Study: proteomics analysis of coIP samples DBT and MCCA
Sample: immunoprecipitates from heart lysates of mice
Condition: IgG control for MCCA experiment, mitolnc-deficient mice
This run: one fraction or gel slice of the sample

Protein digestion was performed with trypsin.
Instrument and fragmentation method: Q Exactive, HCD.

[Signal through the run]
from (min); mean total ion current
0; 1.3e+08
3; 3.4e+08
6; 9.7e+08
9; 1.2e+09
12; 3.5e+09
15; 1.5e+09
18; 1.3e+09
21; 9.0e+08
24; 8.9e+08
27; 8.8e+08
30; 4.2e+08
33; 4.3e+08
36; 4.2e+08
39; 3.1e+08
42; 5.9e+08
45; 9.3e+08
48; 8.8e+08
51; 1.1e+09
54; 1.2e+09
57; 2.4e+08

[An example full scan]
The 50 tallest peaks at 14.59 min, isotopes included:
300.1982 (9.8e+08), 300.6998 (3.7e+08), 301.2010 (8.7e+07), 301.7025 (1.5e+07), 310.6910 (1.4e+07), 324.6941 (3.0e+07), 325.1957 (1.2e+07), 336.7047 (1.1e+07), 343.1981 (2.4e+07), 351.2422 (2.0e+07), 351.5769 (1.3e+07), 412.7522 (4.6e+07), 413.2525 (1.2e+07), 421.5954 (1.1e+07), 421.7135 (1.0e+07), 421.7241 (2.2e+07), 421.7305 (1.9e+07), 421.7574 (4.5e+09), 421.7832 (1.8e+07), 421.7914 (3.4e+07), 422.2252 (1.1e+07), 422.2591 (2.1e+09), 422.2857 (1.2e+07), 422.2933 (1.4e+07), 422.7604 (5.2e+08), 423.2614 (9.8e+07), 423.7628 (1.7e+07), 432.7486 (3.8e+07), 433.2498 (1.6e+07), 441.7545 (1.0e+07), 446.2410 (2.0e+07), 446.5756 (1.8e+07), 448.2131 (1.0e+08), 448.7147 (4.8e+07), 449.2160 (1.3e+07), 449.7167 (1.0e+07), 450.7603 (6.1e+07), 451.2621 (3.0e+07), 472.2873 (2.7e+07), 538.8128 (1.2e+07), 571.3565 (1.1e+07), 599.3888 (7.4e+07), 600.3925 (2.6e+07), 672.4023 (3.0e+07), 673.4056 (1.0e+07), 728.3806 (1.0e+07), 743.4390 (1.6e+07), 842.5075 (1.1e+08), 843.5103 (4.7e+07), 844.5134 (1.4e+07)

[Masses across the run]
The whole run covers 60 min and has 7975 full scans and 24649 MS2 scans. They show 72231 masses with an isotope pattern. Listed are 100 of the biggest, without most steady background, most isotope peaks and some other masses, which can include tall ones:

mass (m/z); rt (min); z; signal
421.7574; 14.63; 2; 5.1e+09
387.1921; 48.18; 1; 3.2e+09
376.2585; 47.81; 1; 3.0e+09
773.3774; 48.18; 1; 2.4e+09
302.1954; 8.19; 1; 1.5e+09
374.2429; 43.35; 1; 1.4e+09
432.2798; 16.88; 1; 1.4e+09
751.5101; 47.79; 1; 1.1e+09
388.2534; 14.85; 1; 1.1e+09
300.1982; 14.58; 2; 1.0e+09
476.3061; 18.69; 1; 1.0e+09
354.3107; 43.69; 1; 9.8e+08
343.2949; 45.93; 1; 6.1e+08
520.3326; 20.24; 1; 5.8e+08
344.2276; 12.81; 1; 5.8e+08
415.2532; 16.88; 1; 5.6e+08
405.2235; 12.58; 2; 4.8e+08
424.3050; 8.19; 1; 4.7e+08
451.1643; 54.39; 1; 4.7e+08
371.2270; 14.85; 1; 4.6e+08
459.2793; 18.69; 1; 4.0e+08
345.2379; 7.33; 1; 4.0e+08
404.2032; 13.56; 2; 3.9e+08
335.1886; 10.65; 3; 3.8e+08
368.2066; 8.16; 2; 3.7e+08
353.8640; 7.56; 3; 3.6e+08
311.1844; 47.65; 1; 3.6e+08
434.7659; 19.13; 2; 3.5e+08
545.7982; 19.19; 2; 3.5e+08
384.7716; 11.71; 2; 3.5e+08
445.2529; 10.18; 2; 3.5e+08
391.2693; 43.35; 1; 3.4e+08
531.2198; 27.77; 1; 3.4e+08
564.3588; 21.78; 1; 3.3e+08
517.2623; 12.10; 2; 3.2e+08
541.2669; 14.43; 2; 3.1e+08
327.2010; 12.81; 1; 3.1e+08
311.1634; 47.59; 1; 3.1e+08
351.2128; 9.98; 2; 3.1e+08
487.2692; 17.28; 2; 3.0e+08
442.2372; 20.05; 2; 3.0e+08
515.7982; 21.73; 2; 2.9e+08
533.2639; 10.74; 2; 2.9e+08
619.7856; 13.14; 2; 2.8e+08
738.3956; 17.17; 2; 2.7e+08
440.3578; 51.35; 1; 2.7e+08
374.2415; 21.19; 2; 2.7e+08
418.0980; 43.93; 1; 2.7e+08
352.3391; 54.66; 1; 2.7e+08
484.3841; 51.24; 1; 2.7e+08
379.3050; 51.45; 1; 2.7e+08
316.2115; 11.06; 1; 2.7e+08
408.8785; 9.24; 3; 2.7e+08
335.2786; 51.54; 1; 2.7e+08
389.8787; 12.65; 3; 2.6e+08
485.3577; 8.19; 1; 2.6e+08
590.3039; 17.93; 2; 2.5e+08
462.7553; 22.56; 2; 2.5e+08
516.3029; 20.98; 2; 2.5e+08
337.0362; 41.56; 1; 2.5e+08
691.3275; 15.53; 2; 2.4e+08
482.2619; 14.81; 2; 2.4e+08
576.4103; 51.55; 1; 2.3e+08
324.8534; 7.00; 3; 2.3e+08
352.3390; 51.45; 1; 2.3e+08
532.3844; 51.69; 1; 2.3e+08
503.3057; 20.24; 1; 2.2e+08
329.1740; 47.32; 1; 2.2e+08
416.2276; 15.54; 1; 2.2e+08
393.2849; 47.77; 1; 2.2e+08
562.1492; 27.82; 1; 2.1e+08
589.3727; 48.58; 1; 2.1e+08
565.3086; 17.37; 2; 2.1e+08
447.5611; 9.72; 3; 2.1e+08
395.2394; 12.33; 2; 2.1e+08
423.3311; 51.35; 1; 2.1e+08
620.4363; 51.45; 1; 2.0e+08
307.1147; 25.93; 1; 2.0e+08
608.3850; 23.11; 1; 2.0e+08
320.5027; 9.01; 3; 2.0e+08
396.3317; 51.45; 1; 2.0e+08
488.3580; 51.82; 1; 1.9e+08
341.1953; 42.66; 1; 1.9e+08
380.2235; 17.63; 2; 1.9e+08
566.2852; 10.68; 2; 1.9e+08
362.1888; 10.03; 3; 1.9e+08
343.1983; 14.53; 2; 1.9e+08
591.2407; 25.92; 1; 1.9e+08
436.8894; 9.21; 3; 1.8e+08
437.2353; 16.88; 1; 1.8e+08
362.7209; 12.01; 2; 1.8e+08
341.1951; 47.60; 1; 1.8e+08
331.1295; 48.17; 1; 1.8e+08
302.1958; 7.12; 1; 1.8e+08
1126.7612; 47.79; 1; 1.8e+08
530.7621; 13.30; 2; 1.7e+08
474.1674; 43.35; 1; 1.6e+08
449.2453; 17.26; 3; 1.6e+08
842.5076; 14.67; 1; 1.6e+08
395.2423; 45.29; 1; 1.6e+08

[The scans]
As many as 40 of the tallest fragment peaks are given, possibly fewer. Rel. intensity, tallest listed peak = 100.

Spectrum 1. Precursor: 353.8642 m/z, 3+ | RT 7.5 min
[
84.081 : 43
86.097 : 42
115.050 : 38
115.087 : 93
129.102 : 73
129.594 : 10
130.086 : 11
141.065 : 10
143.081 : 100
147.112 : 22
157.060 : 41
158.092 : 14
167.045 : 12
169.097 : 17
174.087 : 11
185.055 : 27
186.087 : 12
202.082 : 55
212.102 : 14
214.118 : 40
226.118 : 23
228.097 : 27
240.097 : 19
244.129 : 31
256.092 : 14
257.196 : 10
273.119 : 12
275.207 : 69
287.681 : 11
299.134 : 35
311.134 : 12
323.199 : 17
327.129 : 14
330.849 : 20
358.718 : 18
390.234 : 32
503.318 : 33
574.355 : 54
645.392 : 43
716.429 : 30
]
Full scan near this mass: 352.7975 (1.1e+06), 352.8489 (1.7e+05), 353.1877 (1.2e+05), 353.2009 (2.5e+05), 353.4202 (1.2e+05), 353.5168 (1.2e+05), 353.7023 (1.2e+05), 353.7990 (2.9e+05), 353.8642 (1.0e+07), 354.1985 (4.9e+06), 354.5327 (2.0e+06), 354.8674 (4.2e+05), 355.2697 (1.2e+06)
Likeliest peptide: SNAAAAALDKK, 99%
Peak labels: 147.11 y1 +K, 275.21 y2 +K, 390.23 y3 +D, 503.32 y4 +L, 574.36 y5 +A, 287.68 y5++, 645.39 y6 +A, 323.20 y6++, 716.43 y7 +A, 358.72 y7++, 202.08 b2 +SN, 273.12 b3 +A, 129.10 y1-H2O, 130.09 y1-NH3, 257.20 y2-H2O, 129.59 y2-NH3++, 185.06 b2-NH3, 256.09 b3-NH3, 327.13 b4-NH3, 174.09 a2, 115.09 internal-AA-CO, 143.08 internal-AA, 158.09 internal-NA-CO, 186.09 internal-NA, 214.12 internal-AAA, 244.13 internal-DK, 84.08 imm K-NH3, 86.10 imm L/I

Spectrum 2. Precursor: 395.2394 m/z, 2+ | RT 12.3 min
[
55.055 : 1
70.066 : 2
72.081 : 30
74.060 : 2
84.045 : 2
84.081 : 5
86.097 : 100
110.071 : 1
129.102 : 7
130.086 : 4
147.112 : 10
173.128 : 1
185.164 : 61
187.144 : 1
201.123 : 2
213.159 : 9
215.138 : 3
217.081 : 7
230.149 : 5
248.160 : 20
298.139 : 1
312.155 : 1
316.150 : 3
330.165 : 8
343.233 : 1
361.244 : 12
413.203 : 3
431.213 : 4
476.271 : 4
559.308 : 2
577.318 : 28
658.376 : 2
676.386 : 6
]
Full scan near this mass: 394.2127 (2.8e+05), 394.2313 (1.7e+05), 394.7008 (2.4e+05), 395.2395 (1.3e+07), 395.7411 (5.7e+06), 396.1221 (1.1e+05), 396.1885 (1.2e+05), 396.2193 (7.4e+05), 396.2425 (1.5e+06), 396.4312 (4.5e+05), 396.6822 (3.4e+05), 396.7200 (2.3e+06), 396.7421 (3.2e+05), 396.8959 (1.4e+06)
Likeliest peptide: LVTDLTK, 99%
Peak labels: 147.11 y1 +K, 248.16 y2 +T, 361.24 y3 +L, 476.27 y4 +D, 577.32 y5 +T, 676.39 y6 +V, 213.16 b2 +LV, 129.10 y1-H2O, 130.09 y1-NH3, 230.15 y2-H2O, 343.23 y3-H2O, 559.31 y5-H2O, 658.38 y6-H2O, 185.16 a2, 173.13 internal-VT-CO, 187.14 internal-LT-CO, 201.12 internal-VT, 215.14 internal-LT, 217.08 internal-TD, 298.14 internal-VTD-H2O, 312.16 internal-TDL-H2O, 316.15 internal-VTD, 330.17 internal-TDL, 431.21 internal-TDLT, 72.08 imm V, 74.06 imm T, 84.08 imm K-NH3, 86.10 imm L/I

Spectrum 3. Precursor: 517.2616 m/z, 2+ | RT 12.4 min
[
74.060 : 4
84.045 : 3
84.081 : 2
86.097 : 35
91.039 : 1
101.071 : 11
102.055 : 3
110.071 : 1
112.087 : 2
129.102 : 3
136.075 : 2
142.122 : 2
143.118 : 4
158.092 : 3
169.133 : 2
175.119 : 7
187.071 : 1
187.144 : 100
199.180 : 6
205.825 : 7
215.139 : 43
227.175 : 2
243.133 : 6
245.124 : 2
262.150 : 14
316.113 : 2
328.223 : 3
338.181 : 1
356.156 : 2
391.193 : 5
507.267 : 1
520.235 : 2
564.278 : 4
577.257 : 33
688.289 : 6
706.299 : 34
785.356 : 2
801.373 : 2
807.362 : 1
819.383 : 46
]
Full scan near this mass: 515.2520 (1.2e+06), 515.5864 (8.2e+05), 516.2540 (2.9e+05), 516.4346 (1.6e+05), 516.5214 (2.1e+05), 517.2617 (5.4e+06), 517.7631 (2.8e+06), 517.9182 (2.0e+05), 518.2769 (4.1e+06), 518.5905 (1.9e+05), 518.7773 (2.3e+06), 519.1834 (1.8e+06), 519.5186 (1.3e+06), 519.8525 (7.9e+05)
Likeliest peptide: TLLEGEESR, 99%
Peak labels: 175.12 y1 +R, 262.15 y2 +S, 391.19 y3 +E, 520.24 y4 +E, 577.26 y5 +G, 706.30 y6 +E, 819.38 y7 +L, 215.14 b2 +TL, 328.22 b3 +L, 158.09 y1-NH3, 245.12 y2-NH3, 688.29 y6-H2O, 801.37 y7-H2O, 74.06 a1, 187.14 a2, 187.07 internal-EG, 199.18 internal-LL-CO, 227.18 internal-LL, 243.13 internal-LE, 316.11 internal-EGE, 84.05 imm E-H2O, 86.10 imm L/I, 102.06 imm E, 112.09 imm R-NH3

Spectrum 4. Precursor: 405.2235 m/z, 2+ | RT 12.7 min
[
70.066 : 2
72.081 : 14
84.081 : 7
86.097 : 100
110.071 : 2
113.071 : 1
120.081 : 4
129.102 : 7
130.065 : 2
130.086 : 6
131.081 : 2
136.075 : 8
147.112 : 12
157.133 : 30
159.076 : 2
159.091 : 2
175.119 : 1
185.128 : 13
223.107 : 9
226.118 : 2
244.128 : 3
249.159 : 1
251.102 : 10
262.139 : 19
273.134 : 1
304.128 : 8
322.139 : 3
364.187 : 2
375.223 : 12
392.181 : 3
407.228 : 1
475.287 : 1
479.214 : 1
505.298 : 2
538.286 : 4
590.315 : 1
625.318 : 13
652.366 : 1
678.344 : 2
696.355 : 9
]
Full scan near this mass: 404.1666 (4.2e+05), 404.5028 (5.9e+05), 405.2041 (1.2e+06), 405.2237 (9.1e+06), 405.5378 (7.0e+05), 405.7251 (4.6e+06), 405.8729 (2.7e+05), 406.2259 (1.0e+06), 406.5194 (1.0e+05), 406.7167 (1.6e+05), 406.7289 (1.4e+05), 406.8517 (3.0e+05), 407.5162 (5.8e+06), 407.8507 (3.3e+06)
Likeliest peptide: LASYLDK, 99%
Peak labels: 147.11 y1 +K, 262.14 y2 +D, 375.22 y3 +L, 538.29 y4 +Y, 625.32 y5 +S, 696.36 y6 +A, 185.13 b2 +LA, 129.10 y1-H2O, 130.09 y1-NH3, 244.13 y2-H2O, 678.34 y6-H2O, 157.13 a2, 131.08 internal-AS-CO, 159.08 internal-AS, 223.11 internal-SY-CO, 251.10 internal-SY, 304.13 internal-ASY-H2O, 322.14 internal-ASY, 364.19 internal-SYL, 392.18 internal-YLD, 479.21 internal-SYLD, 84.08 imm K-NH3, 86.10 imm L/I, 136.08 imm Y

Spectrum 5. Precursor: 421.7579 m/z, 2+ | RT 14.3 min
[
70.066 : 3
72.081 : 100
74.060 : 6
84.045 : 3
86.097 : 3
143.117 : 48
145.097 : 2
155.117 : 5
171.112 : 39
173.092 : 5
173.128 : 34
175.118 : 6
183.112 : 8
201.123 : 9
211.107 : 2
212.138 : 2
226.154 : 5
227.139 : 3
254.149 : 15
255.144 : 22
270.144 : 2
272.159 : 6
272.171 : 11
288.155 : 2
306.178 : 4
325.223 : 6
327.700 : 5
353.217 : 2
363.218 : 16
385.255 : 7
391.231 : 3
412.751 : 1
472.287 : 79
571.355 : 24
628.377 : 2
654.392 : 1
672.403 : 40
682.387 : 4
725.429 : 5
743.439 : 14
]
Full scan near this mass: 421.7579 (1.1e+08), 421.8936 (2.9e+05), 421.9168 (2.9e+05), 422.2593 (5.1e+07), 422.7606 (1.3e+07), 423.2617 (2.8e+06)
Likeliest peptide: VATVSLPR, 99%
Peak labels: 175.12 y1 +R, 272.17 y2 +P, 385.26 y3 +L, 472.29 y4 +S, 672.40 y6 +TV, 743.44 y7 +A, 171.11 b2 +VA, 272.16 b3 +T, 255.14 y2-NH3, 654.39 y6-H2O, 327.70 y6-H2O++, 725.43 y7-H2O, 363.22 y7-H2O++, 254.15 b3-H2O, 353.22 b4-H2O, 143.12 a2, 412.75 precursor-H2O++, 145.10 internal-AT-CO, 173.09 internal-AT, 173.13 internal-TV-CO, 183.11 internal-TV-H2O, 201.12 internal-TV, 270.14 internal-TVS-H2O, 288.16 internal-TVS, 70.07 imm P, 72.08 imm V, 74.06 imm T, 86.10 imm L/I

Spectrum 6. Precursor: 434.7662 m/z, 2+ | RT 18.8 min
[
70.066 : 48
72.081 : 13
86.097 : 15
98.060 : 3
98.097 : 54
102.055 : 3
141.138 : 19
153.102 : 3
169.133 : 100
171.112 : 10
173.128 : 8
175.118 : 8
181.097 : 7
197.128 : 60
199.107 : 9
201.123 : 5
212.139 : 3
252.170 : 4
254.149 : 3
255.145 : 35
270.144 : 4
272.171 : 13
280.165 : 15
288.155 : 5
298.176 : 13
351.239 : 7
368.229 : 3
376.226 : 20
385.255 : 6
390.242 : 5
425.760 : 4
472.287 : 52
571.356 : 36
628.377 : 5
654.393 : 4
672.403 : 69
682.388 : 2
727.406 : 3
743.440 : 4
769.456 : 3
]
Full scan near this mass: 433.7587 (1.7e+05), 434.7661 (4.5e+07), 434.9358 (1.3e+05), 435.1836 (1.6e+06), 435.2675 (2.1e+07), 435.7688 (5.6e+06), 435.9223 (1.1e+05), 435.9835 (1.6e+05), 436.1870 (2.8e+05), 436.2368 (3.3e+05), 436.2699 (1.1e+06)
Likeliest peptide: LSPVISPR, 80%; or LSPVSIPR, 10%
The peaks leave doubt about the order of one residue pair.
Peak labels (top candidate): 175.12 y1 +R, 272.17 y2 +P, 472.29 y4 +IS, 571.36 y5 +V, 201.12 b2 +LS, 298.18 b3 +P, 255.15 y2-NH3, 280.17 b3-H2O, 173.13 a2, 425.76 precursor-H2O++, 70.07 imm P, 72.08 imm V, 86.10 imm L/I

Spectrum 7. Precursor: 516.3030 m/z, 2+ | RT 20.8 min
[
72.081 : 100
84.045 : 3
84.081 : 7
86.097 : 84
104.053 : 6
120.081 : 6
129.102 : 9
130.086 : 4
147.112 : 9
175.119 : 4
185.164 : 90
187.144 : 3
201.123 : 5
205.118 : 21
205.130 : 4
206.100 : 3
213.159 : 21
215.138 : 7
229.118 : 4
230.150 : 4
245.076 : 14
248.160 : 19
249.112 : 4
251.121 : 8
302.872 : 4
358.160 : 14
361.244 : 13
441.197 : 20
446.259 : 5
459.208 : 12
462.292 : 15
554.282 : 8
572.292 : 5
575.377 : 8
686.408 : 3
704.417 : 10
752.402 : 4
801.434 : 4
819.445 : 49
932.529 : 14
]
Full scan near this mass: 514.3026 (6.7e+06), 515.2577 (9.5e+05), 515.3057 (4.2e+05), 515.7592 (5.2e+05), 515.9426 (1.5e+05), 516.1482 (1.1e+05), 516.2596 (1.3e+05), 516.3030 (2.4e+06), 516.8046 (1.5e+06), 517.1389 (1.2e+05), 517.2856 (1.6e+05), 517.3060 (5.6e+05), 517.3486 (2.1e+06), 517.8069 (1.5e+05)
Likeliest peptide: VLDELTLTK, 99%
Peak labels: 147.11 y1 +K, 248.16 y2 +T, 361.24 y3 +L, 462.29 y4 +T, 575.38 y5 +L, 704.42 y6 +E, 819.45 y7 +D, 932.53 y8 +L, 213.16 b2 +VL, 129.10 y1-H2O, 130.09 y1-NH3, 230.15 y2-H2O, 686.41 y6-H2O, 801.43 y7-H2O, 185.16 a2, 187.14 internal-LT-CO, 201.12 internal-LD-CO, 215.14 internal-LT, 229.12 internal-LD, 245.08 internal-DE, 358.16 internal-LDE, 459.21 internal-DELT, 72.08 imm V, 84.05 imm E-H2O, 84.08 imm K-NH3, 86.10 imm L/I

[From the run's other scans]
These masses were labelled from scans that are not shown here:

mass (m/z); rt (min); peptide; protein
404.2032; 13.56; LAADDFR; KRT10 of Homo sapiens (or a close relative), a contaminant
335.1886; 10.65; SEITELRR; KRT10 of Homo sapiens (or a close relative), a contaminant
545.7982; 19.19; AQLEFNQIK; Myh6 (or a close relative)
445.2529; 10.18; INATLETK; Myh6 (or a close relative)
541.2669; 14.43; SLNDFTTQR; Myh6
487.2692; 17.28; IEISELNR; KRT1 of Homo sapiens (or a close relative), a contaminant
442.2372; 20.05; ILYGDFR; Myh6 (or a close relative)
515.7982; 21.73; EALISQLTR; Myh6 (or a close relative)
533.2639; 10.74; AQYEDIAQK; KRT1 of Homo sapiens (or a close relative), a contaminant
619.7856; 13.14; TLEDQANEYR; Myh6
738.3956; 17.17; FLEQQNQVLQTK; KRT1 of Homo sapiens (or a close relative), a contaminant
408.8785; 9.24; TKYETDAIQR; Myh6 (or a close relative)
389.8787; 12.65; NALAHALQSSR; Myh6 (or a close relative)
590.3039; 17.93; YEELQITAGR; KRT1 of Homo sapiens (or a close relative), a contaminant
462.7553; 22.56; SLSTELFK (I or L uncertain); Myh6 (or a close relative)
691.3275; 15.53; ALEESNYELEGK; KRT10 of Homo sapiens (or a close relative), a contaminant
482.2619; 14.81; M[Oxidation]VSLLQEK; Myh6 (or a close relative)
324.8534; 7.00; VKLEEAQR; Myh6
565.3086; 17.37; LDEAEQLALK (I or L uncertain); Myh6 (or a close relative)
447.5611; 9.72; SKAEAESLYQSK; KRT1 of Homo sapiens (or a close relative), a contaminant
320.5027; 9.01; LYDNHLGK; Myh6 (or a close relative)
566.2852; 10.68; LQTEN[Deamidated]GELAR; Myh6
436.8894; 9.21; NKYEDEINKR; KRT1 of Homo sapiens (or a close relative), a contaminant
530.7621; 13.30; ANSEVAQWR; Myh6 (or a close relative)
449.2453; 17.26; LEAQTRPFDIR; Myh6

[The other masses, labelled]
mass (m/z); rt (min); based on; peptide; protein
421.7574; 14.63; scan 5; VATVSLPR; Trypsin (P00761) of Sus scrofa, a contaminant
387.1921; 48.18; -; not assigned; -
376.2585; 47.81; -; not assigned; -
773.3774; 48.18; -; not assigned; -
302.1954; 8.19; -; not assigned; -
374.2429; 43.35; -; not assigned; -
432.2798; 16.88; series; probably an ethoxylated polymer, in a series 44.026 Da apart in neutral mass; -
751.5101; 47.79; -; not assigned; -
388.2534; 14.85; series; probably an ethoxylated polymer, in a series 44.026 Da apart in neutral mass; -
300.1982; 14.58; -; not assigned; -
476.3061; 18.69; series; probably an ethoxylated polymer, in a series 44.026 Da apart in neutral mass; -
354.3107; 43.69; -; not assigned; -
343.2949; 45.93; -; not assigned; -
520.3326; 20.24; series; probably an ethoxylated polymer, in a series 44.026 Da apart in neutral mass; -
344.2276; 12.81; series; probably an ethoxylated polymer, in a series 44.026 Da apart in neutral mass; -
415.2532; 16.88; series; probably an ethoxylated polymer, in a series 44.026 Da apart in neutral mass; -
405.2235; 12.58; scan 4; LASYLDK; KRT9 of Homo sapiens (or a close relative), a contaminant
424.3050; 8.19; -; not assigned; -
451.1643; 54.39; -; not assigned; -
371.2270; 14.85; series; probably an ethoxylated polymer, in a series 44.026 Da apart in neutral mass; -
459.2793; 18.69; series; probably an ethoxylated polymer, in a series 44.026 Da apart in neutral mass; -
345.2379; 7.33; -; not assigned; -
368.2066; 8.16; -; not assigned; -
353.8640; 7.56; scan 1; SNAAAAALDKK; Myh6 (or a close relative)
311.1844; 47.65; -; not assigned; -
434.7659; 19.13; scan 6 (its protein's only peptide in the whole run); LSPVISPR (uncertain); Pde4d, if the peptide is right (rests on one peptide)
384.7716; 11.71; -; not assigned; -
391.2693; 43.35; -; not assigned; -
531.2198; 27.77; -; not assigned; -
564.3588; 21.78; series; probably an ethoxylated polymer, in a series 44.026 Da apart in neutral mass; -
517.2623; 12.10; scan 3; TLLEGEESR; KRT1 of Homo sapiens (or a close relative), a contaminant
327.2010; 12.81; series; probably an ethoxylated polymer, in a series 44.026 Da apart in neutral mass; -
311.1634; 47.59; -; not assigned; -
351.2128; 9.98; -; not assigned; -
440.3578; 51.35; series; probably an ethoxylated polymer, in a series 44.026 Da apart in neutral mass; -
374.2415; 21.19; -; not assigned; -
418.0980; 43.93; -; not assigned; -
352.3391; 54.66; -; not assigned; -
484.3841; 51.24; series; probably an ethoxylated polymer, in a series 44.026 Da apart in neutral mass; -
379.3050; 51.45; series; probably an ethoxylated polymer, in a series 44.026 Da apart in neutral mass; -
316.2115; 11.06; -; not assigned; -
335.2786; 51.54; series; probably an ethoxylated polymer, in a series 44.026 Da apart in neutral mass; -
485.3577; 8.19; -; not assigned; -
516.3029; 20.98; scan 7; VLDELTLTK; KRT10 of Homo sapiens (or a close relative), a contaminant
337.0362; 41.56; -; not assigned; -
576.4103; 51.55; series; probably an ethoxylated polymer, in a series 44.026 Da apart in neutral mass; -
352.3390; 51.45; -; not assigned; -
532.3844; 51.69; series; probably an ethoxylated polymer, in a series 44.026 Da apart in neutral mass; -
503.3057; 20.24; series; probably an ethoxylated polymer, in a series 44.026 Da apart in neutral mass; -
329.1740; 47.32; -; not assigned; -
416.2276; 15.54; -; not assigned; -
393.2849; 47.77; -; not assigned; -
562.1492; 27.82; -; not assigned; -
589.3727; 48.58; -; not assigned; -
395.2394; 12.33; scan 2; LVTDLTK; ALB of Bos taurus, a contaminant
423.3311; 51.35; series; probably an ethoxylated polymer, in a series 44.026 Da apart in neutral mass; -
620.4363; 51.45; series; probably an ethoxylated polymer, in a series 44.026 Da apart in neutral mass; -
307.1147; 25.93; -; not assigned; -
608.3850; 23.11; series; probably an ethoxylated polymer, in a series 44.026 Da apart in neutral mass; -
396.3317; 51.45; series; probably an ethoxylated polymer, in a series 44.026 Da apart in neutral mass; -
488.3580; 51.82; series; probably an ethoxylated polymer, in a series 44.026 Da apart in neutral mass; -
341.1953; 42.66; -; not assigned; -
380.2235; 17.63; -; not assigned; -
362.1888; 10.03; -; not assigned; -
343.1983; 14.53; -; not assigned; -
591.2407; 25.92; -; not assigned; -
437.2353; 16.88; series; probably an ethoxylated polymer, in a series 44.026 Da apart in neutral mass; -
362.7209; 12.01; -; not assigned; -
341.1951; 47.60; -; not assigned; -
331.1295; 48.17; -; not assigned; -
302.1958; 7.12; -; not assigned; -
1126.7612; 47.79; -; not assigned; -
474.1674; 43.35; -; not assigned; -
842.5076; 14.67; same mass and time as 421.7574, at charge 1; VATVSLPR; Trypsin (P00761) of Sus scrofa, a contaminant
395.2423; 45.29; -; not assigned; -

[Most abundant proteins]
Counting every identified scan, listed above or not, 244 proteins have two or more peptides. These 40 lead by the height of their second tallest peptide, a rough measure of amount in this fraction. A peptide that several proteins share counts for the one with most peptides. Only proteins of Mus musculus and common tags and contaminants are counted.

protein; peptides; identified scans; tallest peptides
Keratin, type I cytoskeletal 10 (KRT10, P13645, Homo sapiens), a common contaminant; 43; 142; 3.9e+08 3.8e+08 2.9e+08
Myosin-6 (Myh6, Q02566); 213; 1001; 3.6e+08 3.5e+08 3.5e+08
Keratin, type II cytoskeletal 1 (KRT1, P04264, Homo sapiens), a common contaminant; 57; 214; 3.2e+08 3.0e+08 2.9e+08
Keratin, type II cytoskeletal 2 epidermal (KRT2, P35908, Homo sapiens), a common contaminant; 42; 100; 1.9e+08 1.5e+08 1.2e+08
Keratin, type I cytoskeletal 9 (KRT9, P35527, Homo sapiens), a common contaminant; 36; 97; 4.8e+08 1.3e+08 6.6e+07
Albumin (ALB, P02769, Bos taurus), a common contaminant; 48; 133; 2.1e+08 1.2e+08 1.2e+08
ATP-dependent RNA helicase A (Dhx9, O70133); 67; 218; 1.2e+08 9.9e+07 8.7e+07
Myosin-9 (Myh9, Q8VDD5); 154; 391; 1.4e+08 9.3e+07 9.1e+07
Trypsin (P00761, Sus scrofa), a common contaminant; 10; 79; 5.1e+09 8.1e+07 7.4e+06
ADP/ATP translocase 1 (Slc25a4, P48962); 23; 36; 1.0e+08 7.6e+07 4.3e+07
Glycogen debranching enzyme (Agl, F8VPN4); 89; 189; 6.8e+07 5.4e+07 5.3e+07
Myosin-11 (Myh11, O08638); 121; 254; 5.2e+07 5.2e+07 5.0e+07
ATP synthase F(1) complex subunit alpha, mitochondrial (Atp5f1a, Q03265); 32; 72; 5.4e+07 4.3e+07 3.7e+07
Sarcoplasmic/endoplasmic reticulum calcium ATPase 2 (Atp2a2, O55143); 47; 110; 4.5e+07 4.1e+07 3.1e+07
Nidogen-1 (Nid1, P10493); 35; 64; 3.5e+07 3.4e+07 2.0e+07
Collagen alpha-3(VI) chain (Col6a3, E9PWQ3); 88; 160; 4.1e+07 3.3e+07 3.2e+07
Laminin subunit beta-2 (Lamb2, Q61292); 61; 99; 3.2e+07 2.5e+07 2.0e+07
Collagen alpha-2(VI) chain (Col6a2, Q02788); 22; 29; 2.3e+07 2.3e+07 1.9e+07
Keratin, type II cytoskeletal 5 (KRT5, P13647, Homo sapiens), a common contaminant; 27; 39; 2.5e+07 2.1e+07 1.5e+07
Collagen alpha-1(VI) chain (Col6a1, Q04857); 22; 39; 3.9e+07 2.0e+07 2.0e+07
Isocitrate dehydrogenase [NADP], mitochondrial (Idh2, P54071); 19; 30; 3.0e+07 2.0e+07 1.9e+07
Desmin (Des, P31001); 24; 34; 2.5e+07 1.9e+07 1.7e+07
Immunoglobulin heavy constant gamma 2A (Ighg2a, P01865) (or a close relative); 7; 14; 3.1e+07 1.9e+07 4.8e+06
ATP synthase F(1) complex catalytic subunit beta, mitochondrial (Atp5f1b, P56480); 20; 53; 1.9e+07 1.6e+07 1.3e+07
Keratin, type I cytoskeletal 14 (KRT14, P02533, Homo sapiens), a common contaminant; 23; 35; 1.6e+07 1.6e+07 1.3e+07
Laminin subunit gamma-1 (Lamc1, P02468); 46; 67; 2.3e+07 1.5e+07 1.4e+07
Glycogen phosphorylase, muscle form (Pygm, Q9WUB3); 40; 55; 3.2e+07 1.5e+07 1.4e+07
Glyceraldehyde-3-phosphate dehydrogenase (Gapdh, P16858); 10; 11; 1.8e+07 1.5e+07 6.6e+06
Trifunctional enzyme subunit alpha, mitochondrial (Hadha, Q8BMS1); 24; 36; 1.6e+07 1.4e+07 1.2e+07
Heterogeneous nuclear ribonucleoprotein U-like protein 1 (Hnrnpul1, Q8VDM6); 24; 30; 2.1e+07 1.4e+07 1.3e+07
Heterogeneous nuclear ribonucleoprotein U (Hnrnpu, Q8VEK3); 15; 17; 1.5e+07 1.4e+07 1.4e+07
Myomesin-1 (Myom1, Q62234); 48; 63; 1.3e+07 1.2e+07 1.2e+07
Laminin subunit beta-1 (Lamb1, P02469); 42; 54; 1.3e+07 1.2e+07 1.1e+07
Vinculin (Vcl, Q64727); 43; 54; 1.1e+07 1.1e+07 1.1e+07
Actin, alpha cardiac muscle 1 (Actc1, P68033) (or a close relative); 13; 18; 2.0e+07 1.1e+07 1.1e+07
Nidogen-2 (Nid2, O88322); 22; 30; 1.2e+07 1.0e+07 6.3e+06
Myosin-binding protein C, cardiac-type (Mybpc3, O70468); 48; 63; 1.1e+07 9.8e+06 8.8e+06
Spectrin beta chain, non-erythrocytic 1 (Sptbn1, Q62261); 38; 43; 8.5e+06 8.5e+06 5.5e+06
3-ketoacyl-CoA thiolase, mitochondrial (Acaa2, Q8BWT1); 13; 22; 1.1e+07 8.4e+06 5.6e+06
Stress-70 protein, mitochondrial (Hspa9, P38647); 28; 31; 9.1e+06 8.0e+06 6.9e+06